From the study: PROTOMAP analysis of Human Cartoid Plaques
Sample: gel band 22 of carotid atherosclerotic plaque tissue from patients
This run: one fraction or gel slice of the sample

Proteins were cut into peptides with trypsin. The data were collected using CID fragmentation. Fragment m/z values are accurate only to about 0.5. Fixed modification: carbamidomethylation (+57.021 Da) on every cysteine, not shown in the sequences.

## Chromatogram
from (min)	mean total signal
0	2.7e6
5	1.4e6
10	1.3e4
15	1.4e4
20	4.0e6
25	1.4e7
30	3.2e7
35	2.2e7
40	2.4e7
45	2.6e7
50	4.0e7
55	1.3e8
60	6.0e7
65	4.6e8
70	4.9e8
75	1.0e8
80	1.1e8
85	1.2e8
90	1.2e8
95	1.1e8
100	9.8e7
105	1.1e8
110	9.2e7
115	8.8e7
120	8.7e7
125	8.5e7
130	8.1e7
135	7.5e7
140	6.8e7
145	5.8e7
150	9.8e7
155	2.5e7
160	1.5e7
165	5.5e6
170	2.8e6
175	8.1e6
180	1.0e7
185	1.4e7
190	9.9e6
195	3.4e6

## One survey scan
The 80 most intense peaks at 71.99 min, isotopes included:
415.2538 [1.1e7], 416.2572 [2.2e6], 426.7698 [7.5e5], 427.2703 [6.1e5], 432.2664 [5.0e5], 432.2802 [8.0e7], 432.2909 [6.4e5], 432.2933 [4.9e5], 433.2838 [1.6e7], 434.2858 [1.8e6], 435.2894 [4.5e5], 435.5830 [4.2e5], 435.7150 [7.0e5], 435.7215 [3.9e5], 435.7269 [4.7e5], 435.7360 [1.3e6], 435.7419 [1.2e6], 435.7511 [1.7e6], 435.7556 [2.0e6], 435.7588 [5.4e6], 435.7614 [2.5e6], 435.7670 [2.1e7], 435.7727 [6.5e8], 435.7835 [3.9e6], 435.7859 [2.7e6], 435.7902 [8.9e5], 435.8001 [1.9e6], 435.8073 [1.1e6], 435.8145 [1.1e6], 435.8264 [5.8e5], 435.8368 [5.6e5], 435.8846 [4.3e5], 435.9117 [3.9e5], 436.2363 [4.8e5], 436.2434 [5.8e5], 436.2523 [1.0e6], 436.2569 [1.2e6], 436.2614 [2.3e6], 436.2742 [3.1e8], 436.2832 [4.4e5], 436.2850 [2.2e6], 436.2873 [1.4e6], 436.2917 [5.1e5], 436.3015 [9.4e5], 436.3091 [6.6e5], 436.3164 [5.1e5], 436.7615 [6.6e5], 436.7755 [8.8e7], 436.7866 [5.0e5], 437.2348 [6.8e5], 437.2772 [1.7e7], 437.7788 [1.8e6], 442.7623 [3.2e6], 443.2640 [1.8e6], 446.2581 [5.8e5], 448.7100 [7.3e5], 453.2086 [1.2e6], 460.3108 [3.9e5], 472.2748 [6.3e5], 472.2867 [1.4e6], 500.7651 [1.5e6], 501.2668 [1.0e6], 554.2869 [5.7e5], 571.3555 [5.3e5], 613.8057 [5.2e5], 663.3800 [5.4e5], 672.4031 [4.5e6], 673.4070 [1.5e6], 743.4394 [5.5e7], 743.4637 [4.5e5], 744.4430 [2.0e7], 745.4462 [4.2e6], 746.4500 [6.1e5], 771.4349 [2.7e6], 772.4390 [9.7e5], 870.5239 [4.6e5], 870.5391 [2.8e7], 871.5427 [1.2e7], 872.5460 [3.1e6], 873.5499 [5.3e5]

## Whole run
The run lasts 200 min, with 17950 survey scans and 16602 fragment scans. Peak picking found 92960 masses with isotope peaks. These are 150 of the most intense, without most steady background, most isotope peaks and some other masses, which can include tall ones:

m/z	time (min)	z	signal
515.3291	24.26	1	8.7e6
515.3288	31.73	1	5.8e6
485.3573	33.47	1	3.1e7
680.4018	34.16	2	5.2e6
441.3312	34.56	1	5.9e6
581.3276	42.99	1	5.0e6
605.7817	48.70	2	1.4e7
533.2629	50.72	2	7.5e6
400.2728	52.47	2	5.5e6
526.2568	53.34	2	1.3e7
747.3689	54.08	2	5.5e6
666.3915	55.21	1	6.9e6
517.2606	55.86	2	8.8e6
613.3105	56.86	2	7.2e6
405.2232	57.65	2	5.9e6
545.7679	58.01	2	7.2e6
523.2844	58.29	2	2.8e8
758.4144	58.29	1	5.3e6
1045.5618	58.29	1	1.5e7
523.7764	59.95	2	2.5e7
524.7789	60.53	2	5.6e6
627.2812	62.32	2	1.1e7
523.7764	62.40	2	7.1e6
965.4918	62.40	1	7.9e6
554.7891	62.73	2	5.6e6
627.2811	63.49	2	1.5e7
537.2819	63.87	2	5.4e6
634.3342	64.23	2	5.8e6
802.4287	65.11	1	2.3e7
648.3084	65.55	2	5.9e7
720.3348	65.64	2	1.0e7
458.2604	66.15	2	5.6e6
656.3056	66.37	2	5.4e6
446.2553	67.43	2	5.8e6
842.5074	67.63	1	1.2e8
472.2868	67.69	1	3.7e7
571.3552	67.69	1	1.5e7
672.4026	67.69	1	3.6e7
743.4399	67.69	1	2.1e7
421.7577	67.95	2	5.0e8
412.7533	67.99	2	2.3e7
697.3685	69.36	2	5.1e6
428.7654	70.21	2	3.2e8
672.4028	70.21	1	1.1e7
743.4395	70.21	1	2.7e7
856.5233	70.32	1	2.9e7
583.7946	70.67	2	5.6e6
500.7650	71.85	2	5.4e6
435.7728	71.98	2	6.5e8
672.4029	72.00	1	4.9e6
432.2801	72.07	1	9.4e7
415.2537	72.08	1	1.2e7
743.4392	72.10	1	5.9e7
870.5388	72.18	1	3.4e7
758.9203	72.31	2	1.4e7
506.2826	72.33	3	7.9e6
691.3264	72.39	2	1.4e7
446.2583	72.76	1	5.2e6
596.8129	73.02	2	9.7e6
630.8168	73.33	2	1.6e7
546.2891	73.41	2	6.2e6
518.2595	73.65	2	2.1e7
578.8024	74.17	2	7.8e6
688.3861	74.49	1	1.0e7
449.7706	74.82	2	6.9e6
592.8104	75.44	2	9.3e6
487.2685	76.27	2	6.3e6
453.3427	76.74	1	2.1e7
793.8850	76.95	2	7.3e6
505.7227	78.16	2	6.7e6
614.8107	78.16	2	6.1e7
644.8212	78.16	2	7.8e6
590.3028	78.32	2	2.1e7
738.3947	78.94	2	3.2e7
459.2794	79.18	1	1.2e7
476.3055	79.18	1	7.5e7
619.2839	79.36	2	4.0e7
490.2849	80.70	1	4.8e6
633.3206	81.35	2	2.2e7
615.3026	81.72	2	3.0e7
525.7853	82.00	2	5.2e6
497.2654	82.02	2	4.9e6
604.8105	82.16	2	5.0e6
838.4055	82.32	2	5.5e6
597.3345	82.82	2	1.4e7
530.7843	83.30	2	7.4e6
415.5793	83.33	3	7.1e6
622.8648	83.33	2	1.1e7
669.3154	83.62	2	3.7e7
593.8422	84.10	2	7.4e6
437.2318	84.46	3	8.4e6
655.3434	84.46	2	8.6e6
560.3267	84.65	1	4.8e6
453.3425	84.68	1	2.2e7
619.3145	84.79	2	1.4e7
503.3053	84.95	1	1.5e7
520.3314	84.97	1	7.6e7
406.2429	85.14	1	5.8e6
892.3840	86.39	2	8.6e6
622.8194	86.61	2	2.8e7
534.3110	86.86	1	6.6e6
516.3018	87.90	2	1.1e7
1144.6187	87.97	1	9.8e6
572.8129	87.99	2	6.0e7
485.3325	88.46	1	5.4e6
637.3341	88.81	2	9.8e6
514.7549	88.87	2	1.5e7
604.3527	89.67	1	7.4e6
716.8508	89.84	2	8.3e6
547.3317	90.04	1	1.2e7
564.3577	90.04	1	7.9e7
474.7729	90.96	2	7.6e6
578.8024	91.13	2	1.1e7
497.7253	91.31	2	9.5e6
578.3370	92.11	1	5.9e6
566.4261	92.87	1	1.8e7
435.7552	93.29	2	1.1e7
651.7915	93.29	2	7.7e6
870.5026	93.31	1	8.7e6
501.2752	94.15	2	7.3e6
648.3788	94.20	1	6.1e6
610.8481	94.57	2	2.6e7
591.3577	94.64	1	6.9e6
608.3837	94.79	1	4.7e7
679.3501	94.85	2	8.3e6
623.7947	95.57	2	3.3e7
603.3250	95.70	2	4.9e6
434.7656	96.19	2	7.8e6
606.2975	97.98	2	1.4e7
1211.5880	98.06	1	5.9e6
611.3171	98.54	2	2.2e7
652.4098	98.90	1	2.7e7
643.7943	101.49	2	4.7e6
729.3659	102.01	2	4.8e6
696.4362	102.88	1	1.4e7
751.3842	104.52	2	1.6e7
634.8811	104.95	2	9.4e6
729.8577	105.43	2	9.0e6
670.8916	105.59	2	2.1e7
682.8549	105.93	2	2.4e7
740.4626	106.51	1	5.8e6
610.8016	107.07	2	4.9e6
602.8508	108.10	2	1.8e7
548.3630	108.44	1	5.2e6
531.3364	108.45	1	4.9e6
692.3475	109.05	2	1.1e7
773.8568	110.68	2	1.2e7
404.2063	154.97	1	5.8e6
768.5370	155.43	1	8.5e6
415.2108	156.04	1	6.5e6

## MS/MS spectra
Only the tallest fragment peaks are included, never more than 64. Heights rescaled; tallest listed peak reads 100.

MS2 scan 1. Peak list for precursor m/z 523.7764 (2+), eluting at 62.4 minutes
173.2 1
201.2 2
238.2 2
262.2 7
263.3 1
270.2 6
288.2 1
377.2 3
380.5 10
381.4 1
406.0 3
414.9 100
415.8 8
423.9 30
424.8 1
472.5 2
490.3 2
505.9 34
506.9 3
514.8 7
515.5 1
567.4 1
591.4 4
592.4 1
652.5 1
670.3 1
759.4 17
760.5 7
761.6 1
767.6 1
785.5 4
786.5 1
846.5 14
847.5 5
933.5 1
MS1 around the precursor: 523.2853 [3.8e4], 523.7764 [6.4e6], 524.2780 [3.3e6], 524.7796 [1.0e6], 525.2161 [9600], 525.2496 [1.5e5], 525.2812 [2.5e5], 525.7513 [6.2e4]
Call: LSSPATLN[Deamidated]SR (prob. 99%)
Protein: Trypsin (P00761, Sus scrofa), a common contaminant
Matched peaks:
262.2	y2
270.2	b3-18
377.2	y3
380.5	y7(2+)
414.9	y8-18(2+)
423.9	y8(2+)
490.3	y4
514.8	p-18(2+)
591.4	y5
592.4	y5 13C
759.4	y7
760.5	y7 13C
785.5	b8
786.5	b8 13C
846.5	y8
847.5	y8 13C

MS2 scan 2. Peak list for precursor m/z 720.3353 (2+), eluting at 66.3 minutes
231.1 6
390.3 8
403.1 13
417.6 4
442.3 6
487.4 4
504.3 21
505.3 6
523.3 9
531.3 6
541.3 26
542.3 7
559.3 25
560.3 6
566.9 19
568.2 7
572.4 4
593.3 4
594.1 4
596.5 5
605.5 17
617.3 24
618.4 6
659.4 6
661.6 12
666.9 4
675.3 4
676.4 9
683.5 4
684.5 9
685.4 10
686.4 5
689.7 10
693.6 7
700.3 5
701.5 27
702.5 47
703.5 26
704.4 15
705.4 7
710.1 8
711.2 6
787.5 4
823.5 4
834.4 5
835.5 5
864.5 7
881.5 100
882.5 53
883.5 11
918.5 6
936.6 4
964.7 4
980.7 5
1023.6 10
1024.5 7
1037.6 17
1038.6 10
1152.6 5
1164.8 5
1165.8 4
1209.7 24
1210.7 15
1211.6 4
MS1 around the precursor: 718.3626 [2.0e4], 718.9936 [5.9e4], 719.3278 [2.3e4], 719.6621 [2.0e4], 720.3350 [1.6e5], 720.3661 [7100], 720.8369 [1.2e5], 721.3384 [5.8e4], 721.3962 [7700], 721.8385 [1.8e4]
Call: TEGDGVYTLNNEK (prob. 99%)
Protein: Haptoglobin (HP, P00738)
Matched peaks:
231.1	b2
390.3	y3
403.1	b4
442.3	b5-18
487.4	y4-17
504.3	y4
505.3	y4 13C
531.3	a6
541.3	b6-18
542.3	b6-18 13C
559.3	b6
560.3	b6 13C
605.5	y11(2+)
617.3	y5
618.4	y5 13C
701.5	y6-17
823.5	b8
864.5	y7-17
881.5	y7
882.5	y7 13C
918.5	b9-18
936.6	b9
980.7	y8
1037.6	y9
1038.6	y9 13C
1152.6	y10
1209.7	y11
1210.7	y11 13C

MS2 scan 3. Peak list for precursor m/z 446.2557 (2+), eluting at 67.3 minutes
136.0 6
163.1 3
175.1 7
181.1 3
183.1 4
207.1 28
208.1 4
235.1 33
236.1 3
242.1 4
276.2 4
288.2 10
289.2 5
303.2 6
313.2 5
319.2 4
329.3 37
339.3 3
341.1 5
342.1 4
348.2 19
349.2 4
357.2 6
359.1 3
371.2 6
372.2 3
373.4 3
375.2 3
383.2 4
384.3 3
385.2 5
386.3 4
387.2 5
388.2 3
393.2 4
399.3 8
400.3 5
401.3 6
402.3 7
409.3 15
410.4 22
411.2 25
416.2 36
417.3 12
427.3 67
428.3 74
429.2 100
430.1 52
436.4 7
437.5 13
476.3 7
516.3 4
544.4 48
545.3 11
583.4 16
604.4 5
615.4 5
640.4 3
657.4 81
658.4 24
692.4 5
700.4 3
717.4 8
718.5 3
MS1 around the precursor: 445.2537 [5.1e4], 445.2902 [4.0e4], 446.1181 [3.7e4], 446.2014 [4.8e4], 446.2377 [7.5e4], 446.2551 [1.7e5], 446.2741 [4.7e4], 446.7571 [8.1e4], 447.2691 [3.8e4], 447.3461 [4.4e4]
Call: AYLQQLR (prob. 99%)
Protein: Actin-related protein 2/3 complex subunit 3 (ARPC3, O15145)
Matched peaks:
136.0	imm Y
175.1	y1
207.1	a2
235.1	b2
288.2	y2
329.3	y5(2+)
348.2	b3
416.2	y3
417.3	y3 13C
437.5	p-18(2+)
476.3	b4
544.4	y4
545.3	y4 13C
604.4	b5
640.4	y5-17
657.4	y5
658.4	y5 13C
700.4	b6-17
717.4	b6
718.5	b6 13C

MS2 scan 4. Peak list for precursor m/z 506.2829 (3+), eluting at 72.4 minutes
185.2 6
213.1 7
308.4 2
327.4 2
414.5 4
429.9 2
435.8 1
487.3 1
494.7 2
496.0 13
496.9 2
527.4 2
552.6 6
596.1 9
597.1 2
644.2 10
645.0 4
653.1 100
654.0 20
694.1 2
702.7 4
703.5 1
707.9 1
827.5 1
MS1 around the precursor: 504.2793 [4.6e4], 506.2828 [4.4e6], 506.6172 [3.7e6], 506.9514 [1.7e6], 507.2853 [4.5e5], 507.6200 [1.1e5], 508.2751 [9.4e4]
Call: LVNSLYPDGSKPVK (prob. 99%)
Protein: Transgelin (TAGLN, Q01995)
Matched peaks:
185.2	a2
213.1	b2
496.0	y9(2+)
552.6	y10(2+)
596.1	y11(2+)
644.2	y12-18(2+)
653.1	y12(2+)
702.7	y13(2+)
827.5	y8

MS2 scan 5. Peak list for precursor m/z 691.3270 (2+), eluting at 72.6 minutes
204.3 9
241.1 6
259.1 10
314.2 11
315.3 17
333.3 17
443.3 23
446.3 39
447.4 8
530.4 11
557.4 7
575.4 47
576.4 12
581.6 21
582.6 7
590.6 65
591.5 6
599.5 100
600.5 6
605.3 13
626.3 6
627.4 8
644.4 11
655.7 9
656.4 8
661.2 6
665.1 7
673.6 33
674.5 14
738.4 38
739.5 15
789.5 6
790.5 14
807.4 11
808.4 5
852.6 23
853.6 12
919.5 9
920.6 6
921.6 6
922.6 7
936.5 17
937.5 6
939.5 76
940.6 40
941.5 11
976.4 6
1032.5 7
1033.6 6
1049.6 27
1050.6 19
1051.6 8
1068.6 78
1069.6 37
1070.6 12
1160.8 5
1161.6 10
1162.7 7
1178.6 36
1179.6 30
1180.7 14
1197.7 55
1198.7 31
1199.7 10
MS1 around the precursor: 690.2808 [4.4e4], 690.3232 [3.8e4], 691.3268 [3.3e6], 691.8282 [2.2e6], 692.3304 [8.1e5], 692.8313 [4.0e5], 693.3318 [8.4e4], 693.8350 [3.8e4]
Call: ALEESNYELEGK (prob. 99%)
Protein: Keratin, type I cytoskeletal 10 (KRT10, P13645) (or a close relative), a common contaminant
Matched peaks:
204.3	y2
314.2	b3
315.3	y3-18
333.3	y3
443.3	b4
446.3	y4
447.4	y4 13C
530.4	b5
557.4	y5-18
575.4	y5
576.4	y5 13C
599.5	y10(2+)
626.3	b6-18
627.4	b6-17
644.4	b6
738.4	y6
739.5	y6 13C
789.5	b7-18
790.5	b7-17
807.4	b7
808.4	b7 13C
852.6	y7
853.6	y7 13C
919.5	b8-17
920.6	b8-17 13C
922.6	y8-17
936.5	b8
937.5	b8 13C
939.5	y8
940.6	y8 13C
1032.5	b9-17
1033.6	b9-17 13C
1049.6	b9
1050.6	b9 13C
1068.6	y9
1069.6	y9 13C
1161.6	b10-17
1162.7	b10-17 13C
1178.6	b10
1179.6	b10 13C
1197.7	y10
1198.7	y10 13C

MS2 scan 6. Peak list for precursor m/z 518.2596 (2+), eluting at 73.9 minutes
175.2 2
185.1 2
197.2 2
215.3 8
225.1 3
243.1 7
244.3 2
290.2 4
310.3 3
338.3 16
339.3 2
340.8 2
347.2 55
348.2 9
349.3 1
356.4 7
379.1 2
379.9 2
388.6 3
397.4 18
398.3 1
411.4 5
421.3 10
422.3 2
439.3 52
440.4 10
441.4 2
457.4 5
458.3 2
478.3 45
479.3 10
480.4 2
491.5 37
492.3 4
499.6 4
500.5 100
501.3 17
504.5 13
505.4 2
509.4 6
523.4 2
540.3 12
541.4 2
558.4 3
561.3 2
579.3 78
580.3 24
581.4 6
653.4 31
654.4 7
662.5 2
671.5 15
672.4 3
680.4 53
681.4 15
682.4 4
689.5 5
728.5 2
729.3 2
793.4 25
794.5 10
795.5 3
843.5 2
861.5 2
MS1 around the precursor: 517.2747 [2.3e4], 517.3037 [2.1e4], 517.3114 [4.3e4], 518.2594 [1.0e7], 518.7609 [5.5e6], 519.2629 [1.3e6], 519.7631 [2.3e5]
Call: ELLTTMGDR (prob. 99%)
Protein: Myosin regulatory light polypeptide 9 (MYL9, P24844) (or a close relative)
Matched peaks:
175.2	y1
215.3	a2
225.1	b2-18
243.1	b2
290.2	y2
338.3	b3-18
347.2	y3
356.4	b3
397.4	y7(2+)
439.3	b4-18
440.4	b4-18 13C
457.4	b4
458.3	b4 13C
478.3	y4
479.3	y4 13C
509.4	p-18(2+)
540.3	b5-18
541.4	b5-18 13C
558.4	b5
579.3	y5
580.3	y5 13C
671.5	b6-18
672.4	b6-18 13C
680.4	y6
681.4	y6 13C
689.5	b6
728.5	b7-18
793.4	y7
794.5	y7 13C
843.5	b8-18

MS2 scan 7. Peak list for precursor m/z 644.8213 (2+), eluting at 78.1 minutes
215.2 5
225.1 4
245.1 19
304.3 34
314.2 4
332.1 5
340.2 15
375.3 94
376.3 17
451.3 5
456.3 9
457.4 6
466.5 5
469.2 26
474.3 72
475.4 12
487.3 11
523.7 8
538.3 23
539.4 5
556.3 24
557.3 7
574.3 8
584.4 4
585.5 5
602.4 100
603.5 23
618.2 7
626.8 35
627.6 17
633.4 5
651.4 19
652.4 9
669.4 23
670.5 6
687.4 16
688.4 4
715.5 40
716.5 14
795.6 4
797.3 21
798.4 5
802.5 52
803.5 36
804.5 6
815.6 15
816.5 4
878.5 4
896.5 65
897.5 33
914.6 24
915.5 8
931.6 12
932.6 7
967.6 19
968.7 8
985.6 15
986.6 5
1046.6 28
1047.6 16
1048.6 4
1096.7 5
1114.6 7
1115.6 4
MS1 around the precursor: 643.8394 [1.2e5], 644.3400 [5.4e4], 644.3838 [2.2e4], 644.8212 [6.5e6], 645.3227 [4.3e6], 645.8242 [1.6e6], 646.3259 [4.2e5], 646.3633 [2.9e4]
Call: ELDESLQVAER (prob. 99%)
Protein: Clusterin (CLU, P10909)
Matched peaks:
215.2	a2
225.1	b2-18
304.3	y2
340.2	b3-18
375.3	y3
376.3	y3 13C
456.3	y4-18
466.5	y8(2+)
469.2	b4-18
474.3	y4
475.4	y4 13C
487.3	b4
556.3	b5-18
557.3	b5-18 13C
574.3	b5
584.4	y5-18
585.5	y5-17
602.4	y5
603.5	y5 13C
669.4	b6-18
670.5	b6-18 13C
687.4	b6
688.4	b6 13C
715.5	y6
716.5	y6 13C
802.5	y7
815.6	b7
816.5	b7 13C
896.5	b8-18
897.5	b8-18 13C
914.6	b8
915.5	b8 13C
931.6	y8
932.6	y8 13C
967.6	b9-18
968.7	b9-18 13C
985.6	b9
986.6	b9 13C
1046.6	y9
1047.6	y9 13C
1096.7	b10-18
1114.6	b10
1115.6	b10 13C

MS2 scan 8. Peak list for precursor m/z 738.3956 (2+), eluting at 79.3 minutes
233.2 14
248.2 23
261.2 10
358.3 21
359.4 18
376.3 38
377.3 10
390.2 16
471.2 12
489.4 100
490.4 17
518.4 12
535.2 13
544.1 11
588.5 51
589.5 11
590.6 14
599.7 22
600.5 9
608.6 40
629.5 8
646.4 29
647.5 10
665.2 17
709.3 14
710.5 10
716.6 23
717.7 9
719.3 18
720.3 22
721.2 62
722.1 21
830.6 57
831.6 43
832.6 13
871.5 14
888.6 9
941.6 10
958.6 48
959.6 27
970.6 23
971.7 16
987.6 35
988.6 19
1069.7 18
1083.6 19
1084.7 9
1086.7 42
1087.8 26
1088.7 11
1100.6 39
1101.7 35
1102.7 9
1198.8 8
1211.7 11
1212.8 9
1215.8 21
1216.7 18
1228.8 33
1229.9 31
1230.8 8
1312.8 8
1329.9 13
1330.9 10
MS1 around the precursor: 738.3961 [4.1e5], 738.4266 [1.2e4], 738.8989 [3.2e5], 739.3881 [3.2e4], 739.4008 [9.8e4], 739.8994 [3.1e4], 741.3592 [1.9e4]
Call: FLEQQNQVLQTK (prob. 99%)
Protein: Keratin, type II cytoskeletal 1 (KRT1, P04264) (or a close relative), a common contaminant
Matched peaks:
233.2	a2
248.2	y2
261.2	b2
358.3	y3-18
376.3	y3
377.3	y3 13C
390.2	b3
489.4	y4
490.4	y4 13C
518.4	b4
544.1	y9(2+)
588.5	y5
589.5	y5 13C
608.6	y10(2+)
646.4	b5
647.5	b5 13C
665.2	y11(2+)
716.6	y6
717.7	y6 13C
830.6	y7
871.5	b7-17
888.6	b7
941.6	y8-17
958.6	y8
959.6	y8 13C
970.6	b8-17
971.7	b8-17 13C
987.6	b8
988.6	b8 13C
1083.6	b9-17
1084.7	b9-17 13C
1086.7	y9
1087.8	y9 13C
1100.6	b9
1211.7	b10-17
1212.8	b10-17 13C
1215.8	y10
1216.7	y10 13C
1228.8	b10
1229.9	b10 13C
1312.8	b11-17
1329.9	b11
1330.9	b11 13C

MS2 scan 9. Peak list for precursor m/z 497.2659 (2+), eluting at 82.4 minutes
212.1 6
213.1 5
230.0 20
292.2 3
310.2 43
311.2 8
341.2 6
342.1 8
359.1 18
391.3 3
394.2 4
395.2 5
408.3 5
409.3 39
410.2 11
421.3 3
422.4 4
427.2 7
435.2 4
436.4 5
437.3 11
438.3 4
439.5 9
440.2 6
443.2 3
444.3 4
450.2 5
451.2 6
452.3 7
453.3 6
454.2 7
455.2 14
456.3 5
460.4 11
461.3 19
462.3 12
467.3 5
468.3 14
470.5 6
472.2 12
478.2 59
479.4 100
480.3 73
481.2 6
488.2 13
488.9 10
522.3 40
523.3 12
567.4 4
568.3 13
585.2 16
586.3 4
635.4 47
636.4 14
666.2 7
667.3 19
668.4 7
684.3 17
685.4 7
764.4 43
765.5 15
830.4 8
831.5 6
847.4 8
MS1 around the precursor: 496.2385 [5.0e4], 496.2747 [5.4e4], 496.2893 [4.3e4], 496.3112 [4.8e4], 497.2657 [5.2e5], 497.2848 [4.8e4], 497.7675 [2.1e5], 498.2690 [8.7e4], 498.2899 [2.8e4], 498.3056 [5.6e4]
Call: DNELLVYK (prob. 99%)
Protein: Serum amyloid P-component (APCS, P02743)
Matched peaks:
212.1	b2-18
230.0	b2
292.2	y2-18
310.2	y2
341.2	b3-18
342.1	b3-17
359.1	b3
391.3	y3-18
409.3	y3
410.2	y3 13C
454.2	b4-18
455.2	b4-17
456.3	b4-17 13C
472.2	b4
488.2	p-18(2+)
522.3	y4
523.3	y4 13C
567.4	b5-18
568.3	b5-17
585.2	b5
586.3	b5 13C
635.4	y5
636.4	y5 13C
667.3	b6-17
668.4	b6-17 13C
684.3	b6
685.4	b6 13C
764.4	y6
765.5	y6 13C
830.4	b7-17
847.4	b7

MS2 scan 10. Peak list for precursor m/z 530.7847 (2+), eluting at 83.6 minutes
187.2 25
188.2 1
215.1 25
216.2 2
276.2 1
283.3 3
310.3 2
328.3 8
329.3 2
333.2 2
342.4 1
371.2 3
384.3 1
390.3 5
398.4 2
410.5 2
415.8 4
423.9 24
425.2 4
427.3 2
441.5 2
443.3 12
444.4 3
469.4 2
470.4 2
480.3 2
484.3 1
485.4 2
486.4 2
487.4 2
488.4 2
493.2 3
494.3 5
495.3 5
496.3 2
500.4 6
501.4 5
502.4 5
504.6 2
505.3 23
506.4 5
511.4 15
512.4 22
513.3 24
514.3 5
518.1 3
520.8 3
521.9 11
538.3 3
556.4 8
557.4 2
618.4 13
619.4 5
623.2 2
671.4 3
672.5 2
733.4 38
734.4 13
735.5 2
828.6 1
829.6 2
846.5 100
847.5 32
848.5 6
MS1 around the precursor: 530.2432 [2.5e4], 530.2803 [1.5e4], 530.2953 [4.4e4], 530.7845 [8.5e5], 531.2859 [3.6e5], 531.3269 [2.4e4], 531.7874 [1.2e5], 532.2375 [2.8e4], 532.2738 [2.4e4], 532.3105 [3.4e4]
Call: TLLDIDNTR (prob. 99%)
Protein: Keratin, type I cytoskeletal 9 (KRT9, P35527) (or a close relative), a common contaminant
Matched peaks:
187.2	a2
215.1	b2
328.3	b3
390.3	y3
423.9	y7(2+)
425.2	b4-18
443.3	b4
444.4	b4 13C
480.3	y8(2+)
505.3	y4
506.4	y4 13C
521.9	p-18(2+)
538.3	b5-18
556.4	b5
557.4	b5 13C
618.4	y5
619.4	y5 13C
671.4	b6
672.5	b6 13C
733.4	y6
734.4	y6 13C
846.5	y7
847.5	y7 13C

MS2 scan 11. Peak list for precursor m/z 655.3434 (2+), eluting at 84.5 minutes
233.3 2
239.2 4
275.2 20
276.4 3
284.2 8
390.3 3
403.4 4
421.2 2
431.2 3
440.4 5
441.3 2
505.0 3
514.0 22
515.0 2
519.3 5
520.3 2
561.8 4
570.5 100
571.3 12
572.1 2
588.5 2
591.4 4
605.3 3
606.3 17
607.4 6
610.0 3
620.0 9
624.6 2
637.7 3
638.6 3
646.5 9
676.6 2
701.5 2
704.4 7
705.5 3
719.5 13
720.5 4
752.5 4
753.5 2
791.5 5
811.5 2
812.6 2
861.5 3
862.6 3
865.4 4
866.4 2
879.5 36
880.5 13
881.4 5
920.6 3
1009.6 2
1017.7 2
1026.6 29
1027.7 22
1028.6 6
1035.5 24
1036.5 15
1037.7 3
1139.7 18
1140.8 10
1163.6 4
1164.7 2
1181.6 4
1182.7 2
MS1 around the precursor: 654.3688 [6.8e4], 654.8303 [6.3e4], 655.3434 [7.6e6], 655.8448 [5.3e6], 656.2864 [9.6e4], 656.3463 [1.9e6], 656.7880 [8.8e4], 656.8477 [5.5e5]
Call: AVLFCLSEDKK (prob. 99%)
Protein: Cofilin-1 (CFL1, P23528)
Matched peaks:
275.2	y2
284.2	b3
390.3	y3
403.4	a4
440.4	y7(2+)
514.0	y8(2+)
519.3	y4
520.3	y4 13C
570.5	y9(2+)
588.5	y5-18
591.4	b5
606.3	y5
607.4	y5 13C
620.0	y10(2+)
646.5	p-18(2+)
704.4	b6
705.5	b6 13C
719.5	y6
720.5	y6 13C
791.5	b7
861.5	y7-18
879.5	y7
880.5	y7 13C
920.6	b8
1017.7	b9-18
1026.6	y8
1027.7	y8 13C
1035.5	b9
1036.5	b9 13C
1139.7	y9
1140.8	y9 13C
1163.6	b10
1164.7	b10 13C

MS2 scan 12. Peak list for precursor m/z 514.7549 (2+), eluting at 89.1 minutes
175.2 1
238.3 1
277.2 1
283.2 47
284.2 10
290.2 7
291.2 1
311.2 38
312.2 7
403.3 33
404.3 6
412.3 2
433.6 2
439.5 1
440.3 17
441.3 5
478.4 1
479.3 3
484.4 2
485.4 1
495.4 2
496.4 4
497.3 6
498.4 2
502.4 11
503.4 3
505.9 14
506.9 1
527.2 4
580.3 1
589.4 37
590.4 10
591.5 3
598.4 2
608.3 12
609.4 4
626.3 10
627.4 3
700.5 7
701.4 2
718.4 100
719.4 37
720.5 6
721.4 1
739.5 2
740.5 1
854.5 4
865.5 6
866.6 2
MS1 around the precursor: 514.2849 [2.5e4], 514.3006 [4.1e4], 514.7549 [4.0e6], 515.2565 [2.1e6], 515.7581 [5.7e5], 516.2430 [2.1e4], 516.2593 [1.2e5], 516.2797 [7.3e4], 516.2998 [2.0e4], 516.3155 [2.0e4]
Call: YFESVLDR (prob. 99%)
Protein: Dermatopontin (DPT, Q07507)
Matched peaks:
175.2	y1
283.2	a2
290.2	y2
311.2	b2
403.3	y3
404.3	y3 13C
412.3	a3
440.3	b3
441.3	b3 13C
484.4	y4-18
502.4	y4
503.4	y4 13C
505.9	p-18(2+)
527.2	b4
589.4	y5
590.4	y5 13C
598.4	a5
608.3	b5-18
609.4	b5-18 13C
626.3	b5
627.4	b5 13C
700.5	y6-18
718.4	y6
719.4	y6 13C
739.5	b6
740.5	b6 13C
854.5	b7
865.5	y7
866.6	y7 13C

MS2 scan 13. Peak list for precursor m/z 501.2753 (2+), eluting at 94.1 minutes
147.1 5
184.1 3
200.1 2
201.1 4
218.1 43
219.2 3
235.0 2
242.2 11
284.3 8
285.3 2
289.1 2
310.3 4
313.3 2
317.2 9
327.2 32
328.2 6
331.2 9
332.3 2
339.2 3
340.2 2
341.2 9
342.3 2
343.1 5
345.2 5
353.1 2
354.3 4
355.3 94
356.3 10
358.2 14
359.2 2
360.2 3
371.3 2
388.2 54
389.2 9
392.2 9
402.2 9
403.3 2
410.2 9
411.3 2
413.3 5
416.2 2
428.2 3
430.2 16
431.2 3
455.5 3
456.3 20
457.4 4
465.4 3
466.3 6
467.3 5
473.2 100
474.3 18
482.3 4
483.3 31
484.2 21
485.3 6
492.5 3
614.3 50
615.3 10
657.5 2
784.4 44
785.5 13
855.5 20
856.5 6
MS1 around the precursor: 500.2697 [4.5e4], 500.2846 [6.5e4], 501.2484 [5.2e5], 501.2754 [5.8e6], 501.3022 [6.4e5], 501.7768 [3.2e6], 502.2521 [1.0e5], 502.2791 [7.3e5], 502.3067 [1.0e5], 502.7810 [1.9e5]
Call: LACGVIGIAQ (prob. 99%)
Protein: Superoxide dismutase [Cu-Zn] (SOD1, P00441)
Matched peaks:
147.1	y1
200.1	y2-18
201.1	y2-17
218.1	y2
313.3	y3-18
317.2	a3
331.2	y3
345.2	b3
388.2	y4
389.2	y4 13C
402.2	b4
403.3	b4 13C
483.3	b5-18 or y5-18
614.3	b6
615.3	b6 13C
657.5	y7
784.4	b8
785.5	b8 13C
855.5	b9
856.5	b9 13C

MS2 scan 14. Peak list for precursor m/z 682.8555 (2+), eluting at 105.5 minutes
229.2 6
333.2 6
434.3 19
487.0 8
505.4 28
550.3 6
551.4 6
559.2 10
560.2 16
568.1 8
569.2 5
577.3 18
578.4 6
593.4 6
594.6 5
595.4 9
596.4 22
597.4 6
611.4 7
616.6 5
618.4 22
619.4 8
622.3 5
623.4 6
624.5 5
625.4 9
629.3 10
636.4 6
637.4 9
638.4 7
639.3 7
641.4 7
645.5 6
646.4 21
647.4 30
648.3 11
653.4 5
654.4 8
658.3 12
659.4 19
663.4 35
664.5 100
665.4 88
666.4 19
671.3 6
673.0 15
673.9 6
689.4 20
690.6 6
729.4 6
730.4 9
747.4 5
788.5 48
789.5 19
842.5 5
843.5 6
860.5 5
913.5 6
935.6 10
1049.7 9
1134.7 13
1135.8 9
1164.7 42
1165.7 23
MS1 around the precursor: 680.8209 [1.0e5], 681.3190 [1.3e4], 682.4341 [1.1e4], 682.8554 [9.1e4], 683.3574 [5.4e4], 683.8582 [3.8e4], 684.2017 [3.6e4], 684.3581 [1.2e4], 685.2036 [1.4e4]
Call: TVDNFVALATGEK (prob. 99%)
Protein: Peptidyl-prolyl cis-trans isomerase B (PPIB, P23284)
Matched peaks:
333.2	y3
434.3	y4
505.4	y5
559.2	b5-18
560.2	b5-17
577.3	b5
578.4	b5 13C
618.4	y6
619.4	y6 13C
658.3	b6-18
659.4	b6-17
689.4	y7
690.6	y7 13C
729.4	b7-18
730.4	b7-17
747.4	b7
788.5	y8
789.5	y8 13C
842.5	b8-18
843.5	b8-17
860.5	b8
913.5	b9-18
935.6	y9
1049.7	y10
1164.7	y11
1165.7	y11 13C

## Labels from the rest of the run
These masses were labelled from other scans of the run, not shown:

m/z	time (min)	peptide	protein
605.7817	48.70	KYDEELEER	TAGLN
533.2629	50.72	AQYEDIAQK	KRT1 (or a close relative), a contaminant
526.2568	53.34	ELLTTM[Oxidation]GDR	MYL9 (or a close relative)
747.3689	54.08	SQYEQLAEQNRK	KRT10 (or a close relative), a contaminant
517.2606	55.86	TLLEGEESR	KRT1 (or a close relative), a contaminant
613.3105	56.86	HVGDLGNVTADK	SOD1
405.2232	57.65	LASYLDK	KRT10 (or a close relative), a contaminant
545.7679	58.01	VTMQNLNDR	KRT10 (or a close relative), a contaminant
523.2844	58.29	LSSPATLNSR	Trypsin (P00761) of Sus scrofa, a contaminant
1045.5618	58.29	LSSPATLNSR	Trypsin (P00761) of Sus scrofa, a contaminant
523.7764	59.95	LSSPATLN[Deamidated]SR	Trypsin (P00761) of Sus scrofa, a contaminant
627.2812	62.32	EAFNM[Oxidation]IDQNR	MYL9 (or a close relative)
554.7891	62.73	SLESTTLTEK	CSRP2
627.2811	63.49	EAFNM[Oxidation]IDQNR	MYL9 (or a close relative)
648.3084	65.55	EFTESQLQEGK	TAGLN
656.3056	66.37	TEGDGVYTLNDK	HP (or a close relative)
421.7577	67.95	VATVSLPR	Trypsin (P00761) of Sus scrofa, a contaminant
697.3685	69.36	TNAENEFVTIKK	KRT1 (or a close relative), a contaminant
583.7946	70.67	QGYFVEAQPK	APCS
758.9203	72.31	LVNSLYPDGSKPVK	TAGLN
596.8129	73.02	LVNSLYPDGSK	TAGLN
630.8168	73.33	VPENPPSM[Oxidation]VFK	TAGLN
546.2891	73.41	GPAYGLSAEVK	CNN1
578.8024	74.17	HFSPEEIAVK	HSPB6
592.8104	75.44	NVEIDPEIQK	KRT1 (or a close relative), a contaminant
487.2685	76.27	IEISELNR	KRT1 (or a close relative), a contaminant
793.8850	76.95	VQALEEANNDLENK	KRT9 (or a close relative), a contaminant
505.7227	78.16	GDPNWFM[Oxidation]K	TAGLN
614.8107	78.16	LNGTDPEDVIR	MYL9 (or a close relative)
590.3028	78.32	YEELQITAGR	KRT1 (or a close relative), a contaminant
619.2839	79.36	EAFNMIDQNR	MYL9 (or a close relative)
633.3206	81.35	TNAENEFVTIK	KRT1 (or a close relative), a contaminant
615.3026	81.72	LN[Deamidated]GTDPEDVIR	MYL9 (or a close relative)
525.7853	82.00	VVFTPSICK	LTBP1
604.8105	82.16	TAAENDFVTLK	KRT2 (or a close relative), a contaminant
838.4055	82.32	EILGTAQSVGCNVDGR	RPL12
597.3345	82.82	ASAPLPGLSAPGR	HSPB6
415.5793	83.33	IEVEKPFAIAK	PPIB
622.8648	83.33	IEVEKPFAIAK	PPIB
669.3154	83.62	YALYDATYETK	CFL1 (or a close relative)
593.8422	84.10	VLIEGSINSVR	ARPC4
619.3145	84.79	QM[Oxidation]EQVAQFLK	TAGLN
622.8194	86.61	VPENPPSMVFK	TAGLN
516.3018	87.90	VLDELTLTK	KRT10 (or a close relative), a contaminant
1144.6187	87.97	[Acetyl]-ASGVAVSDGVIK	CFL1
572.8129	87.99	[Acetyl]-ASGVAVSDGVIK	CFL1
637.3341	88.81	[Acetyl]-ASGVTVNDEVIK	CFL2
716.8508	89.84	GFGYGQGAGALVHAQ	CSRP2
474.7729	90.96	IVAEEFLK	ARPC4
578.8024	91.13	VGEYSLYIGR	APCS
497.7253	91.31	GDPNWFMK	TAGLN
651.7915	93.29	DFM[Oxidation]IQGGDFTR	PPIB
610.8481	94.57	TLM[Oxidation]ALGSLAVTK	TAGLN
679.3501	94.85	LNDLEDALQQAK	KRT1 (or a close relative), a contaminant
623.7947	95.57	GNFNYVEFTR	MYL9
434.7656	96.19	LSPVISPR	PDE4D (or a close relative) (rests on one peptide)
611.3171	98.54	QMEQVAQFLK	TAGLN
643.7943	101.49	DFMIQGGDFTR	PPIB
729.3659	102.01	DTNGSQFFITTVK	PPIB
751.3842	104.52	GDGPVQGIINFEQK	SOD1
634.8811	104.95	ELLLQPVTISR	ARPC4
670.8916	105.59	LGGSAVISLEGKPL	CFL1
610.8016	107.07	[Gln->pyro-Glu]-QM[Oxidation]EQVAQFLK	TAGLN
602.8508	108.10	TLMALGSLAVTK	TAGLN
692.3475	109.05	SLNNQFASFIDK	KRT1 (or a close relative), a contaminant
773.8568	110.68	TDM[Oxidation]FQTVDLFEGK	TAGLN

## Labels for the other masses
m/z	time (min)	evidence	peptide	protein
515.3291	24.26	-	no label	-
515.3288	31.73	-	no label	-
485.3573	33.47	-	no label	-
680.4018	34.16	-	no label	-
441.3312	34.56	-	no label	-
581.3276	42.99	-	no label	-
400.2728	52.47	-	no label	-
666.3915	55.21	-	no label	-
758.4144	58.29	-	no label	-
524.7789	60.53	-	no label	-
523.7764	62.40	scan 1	LSSPATLN[Deamidated]SR	Trypsin (P00761) of Sus scrofa, a contaminant
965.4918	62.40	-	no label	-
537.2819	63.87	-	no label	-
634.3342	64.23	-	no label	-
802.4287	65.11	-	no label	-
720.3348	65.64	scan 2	TEGDGVYTLNNEK	HP
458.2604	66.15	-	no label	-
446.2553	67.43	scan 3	AYLQQLR	ARPC3
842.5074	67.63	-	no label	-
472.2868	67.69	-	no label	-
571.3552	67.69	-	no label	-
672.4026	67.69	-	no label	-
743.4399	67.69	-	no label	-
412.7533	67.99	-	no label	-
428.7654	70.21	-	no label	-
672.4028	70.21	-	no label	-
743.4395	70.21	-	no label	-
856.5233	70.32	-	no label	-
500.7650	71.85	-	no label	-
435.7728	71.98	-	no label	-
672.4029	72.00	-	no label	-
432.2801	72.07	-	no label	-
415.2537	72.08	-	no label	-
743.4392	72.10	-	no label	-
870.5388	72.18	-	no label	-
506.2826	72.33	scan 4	LVNSLYPDGSKPVK	TAGLN
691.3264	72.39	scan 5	ALEESNYELEGK	KRT10 (or a close relative), a contaminant
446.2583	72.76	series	likely an ethoxylated polymer, in a series 44.026 Da apart in neutral mass	-
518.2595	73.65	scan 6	ELLTTMGDR	MYL9 (or a close relative)
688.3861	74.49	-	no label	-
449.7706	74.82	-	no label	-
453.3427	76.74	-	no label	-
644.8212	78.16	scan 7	ELDESLQVAER	CLU
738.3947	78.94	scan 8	FLEQQNQVLQTK	KRT1 (or a close relative), a contaminant
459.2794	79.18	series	likely an ethoxylated polymer, in a series 44.026 Da apart in neutral mass	-
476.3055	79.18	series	likely an ethoxylated polymer, in a series 44.026 Da apart in neutral mass	-
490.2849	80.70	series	likely an ethoxylated polymer, in a series 44.026 Da apart in neutral mass	-
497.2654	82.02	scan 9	DNELLVYK	APCS
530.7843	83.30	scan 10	TLLDIDNTR	KRT9 (or a close relative), a contaminant
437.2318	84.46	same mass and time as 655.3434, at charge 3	AVLFCLSEDKK	CFL1
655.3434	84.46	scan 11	AVLFCLSEDKK	CFL1
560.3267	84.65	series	likely an ethoxylated polymer, in a series 44.026 Da apart in neutral mass	-
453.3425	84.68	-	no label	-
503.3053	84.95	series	likely an ethoxylated polymer, in a series 44.026 Da apart in neutral mass	-
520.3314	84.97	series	likely an ethoxylated polymer, in a series 44.026 Da apart in neutral mass	-
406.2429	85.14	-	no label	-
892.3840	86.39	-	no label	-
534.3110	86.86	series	likely an ethoxylated polymer, in a series 44.026 Da apart in neutral mass	-
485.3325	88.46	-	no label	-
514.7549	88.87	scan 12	YFESVLDR	DPT
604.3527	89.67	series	likely an ethoxylated polymer, in a series 44.026 Da apart in neutral mass	-
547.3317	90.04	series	likely an ethoxylated polymer, in a series 44.026 Da apart in neutral mass	-
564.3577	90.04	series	likely an ethoxylated polymer, in a series 44.026 Da apart in neutral mass	-
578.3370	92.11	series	likely an ethoxylated polymer, in a series 44.026 Da apart in neutral mass	-
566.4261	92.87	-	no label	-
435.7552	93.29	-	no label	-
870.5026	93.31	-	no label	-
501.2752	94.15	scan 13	LACGVIGIAQ	SOD1
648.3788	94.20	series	likely an ethoxylated polymer, in a series 44.026 Da apart in neutral mass	-
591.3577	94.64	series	likely an ethoxylated polymer, in a series 44.026 Da apart in neutral mass	-
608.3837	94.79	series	likely an ethoxylated polymer, in a series 44.026 Da apart in neutral mass	-
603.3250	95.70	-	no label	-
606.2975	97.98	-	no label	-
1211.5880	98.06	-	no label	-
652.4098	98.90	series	likely an ethoxylated polymer, in a series 44.026 Da apart in neutral mass	-
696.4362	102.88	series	likely an ethoxylated polymer, in a series 44.026 Da apart in neutral mass	-
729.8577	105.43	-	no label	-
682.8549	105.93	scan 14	TVDNFVALATGEK	PPIB
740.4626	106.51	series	likely an ethoxylated polymer, in a series 44.026 Da apart in neutral mass	-
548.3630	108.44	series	likely an ethoxylated polymer, in a series 44.026 Da apart in neutral mass	-
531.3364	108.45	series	likely an ethoxylated polymer, in a series 44.026 Da apart in neutral mass	-
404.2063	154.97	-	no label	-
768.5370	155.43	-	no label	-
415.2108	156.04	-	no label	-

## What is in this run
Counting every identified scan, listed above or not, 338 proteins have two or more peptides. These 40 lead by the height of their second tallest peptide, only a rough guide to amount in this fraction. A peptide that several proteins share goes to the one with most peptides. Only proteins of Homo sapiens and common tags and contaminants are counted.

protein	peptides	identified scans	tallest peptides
Trypsin (P00761, Sus scrofa), a common contaminant	20	111	5.0e8 2.8e8 4.5e6
Myosin regulatory light polypeptide 9 (MYL9, P24844)	14	93	6.1e7 4.0e7 3.3e7
Cofilin-1 (CFL1, P23528)	15	105	6.0e7 3.7e7 2.1e7
Transgelin (TAGLN, Q01995)	20	157	5.9e7 2.8e7 2.6e7
Keratin, type II cytoskeletal 1 (KRT1, P04264), a common contaminant	49	263	3.2e7 2.2e7 2.1e7
Dermatopontin (DPT, Q07507)	9	28	3.7e7 1.5e7 4.0e6
Peptidyl-prolyl cis-trans isomerase B (PPIB, P23284)	13	91	2.4e7 1.4e7 1.1e7
Keratin, type I cytoskeletal 10 (KRT10, P13645), a common contaminant	39	115	1.4e7 1.1e7 7.2e6
Heat shock protein beta-6 (HSPB6, O14558)	7	42	1.4e7 7.8e6 2.7e6
Actin-related protein 2/3 complex subunit 4 (ARPC4, P59998)	6	19	9.4e6 7.6e6 7.4e6
Keratin, type I cytoskeletal 9 (KRT9, P35527), a common contaminant	21	105	7.4e6 7.3e6 4.5e6
Superoxide dismutase [Cu-Zn] (SOD1, P00441)	6	37	1.6e7 7.3e6 7.2e6
Cysteine and glycine-rich protein 2 (CSRP2, Q16527)	12	58	8.3e6 5.6e6 2.5e6
Serum amyloid P-component (APCS, P02743)	16	49	1.1e7 5.6e6 4.9e6
Large ribosomal subunit protein uL11 (RPL12, P30050)	6	33	8.5e6 5.5e6 2.0e6
Haptoglobin (HP, P00738)	15	80	1.0e7 5.4e6 2.7e6
Cofilin-2 (CFL2, Q9Y281)	9	27	9.8e6 5.4e6 3.1e6
Keratin, type II cytoskeletal 2 epidermal (KRT2, P35908), a common contaminant	27	105	5.0e6 4.5e6 4.3e6
Actin-related protein 2/3 complex subunit 3 (ARPC3, O15145)	4	34	5.8e6 3.8e6 8.2e5
Mimecan (OGN, P20774)	5	10	3.9e6 3.6e6 1.2e6
Latent-transforming growth factor beta-binding protein 1 (LTBP1, Q14766)	8	47	5.2e6 3.0e6 5.8e5
Destrin (DSTN, P60981)	8	18	4.2e6 2.8e6 4.7e5
Myosin light polypeptide 6 (MYL6, P60660)	9	31	5.0e6 2.7e6 2.5e6
Large ribosomal subunit protein uL5 (RPL11, P62913)	6	19	3.6e6 2.7e6 1.2e6
Actin, cytoplasmic 1 (ACTB, P60709) (or a close relative)	13	78	4.5e6 2.6e6 1.8e6
Transgelin-2 (TAGLN2, P37802)	9	50	2.9e6 2.6e6 1.9e6
Calponin-1 (CNN1, P51911)	13	46	6.2e6 2.5e6 2.3e6
Apolipoprotein A-IV (APOA4, P06727)	21	52	2.4e6 2.3e6 1.1e6
Actin, aortic smooth muscle (ACTA2, P62736) (or a close relative)	7	19	4.5e6 2.3e6 1.6e6
Nucleoside diphosphate kinase A (NME1, P15531)	9	28	2.6e6 2.0e6 1.8e6
Cysteine and glycine-rich protein 1 (CSRP1, P21291)	9	28	2.3e6 2.0e6 1.2e6
Clusterin (CLU, P10909)	11	25	7.8e6 2.0e6 1.1e6
Apolipoprotein A-I (APOA1, P02647)	14	38	2.1e6 1.6e6 1.3e6
Albumin (ALB, P02768)	28	74	3.1e6 1.5e6 1.3e6
Immunoglobulin kappa light chain (P0DOX7) (or a close relative)	4	14	1.8e6 1.5e6 1.0e6
Eukaryotic translation initiation factor 1A, Y-chromosomal (EIF1AY, O14602)	4	12	2.1e6 1.5e6 7.9e5
Sorting nexin-3 (SNX3, O60493)	10	23	2.0e6 1.4e6 1.1e6
Complement component C8 gamma chain (C8G, P07360)	8	17	1.4e6 1.4e6 1.2e6
Histone H4 (H4C1, P62805)	6	14	1.4e6 1.4e6 1.0e6
Actin-related protein 2/3 complex subunit 5-like protein (ARPC5L, Q9BPX5)	3	5	1.7e6 1.4e6 4.8e4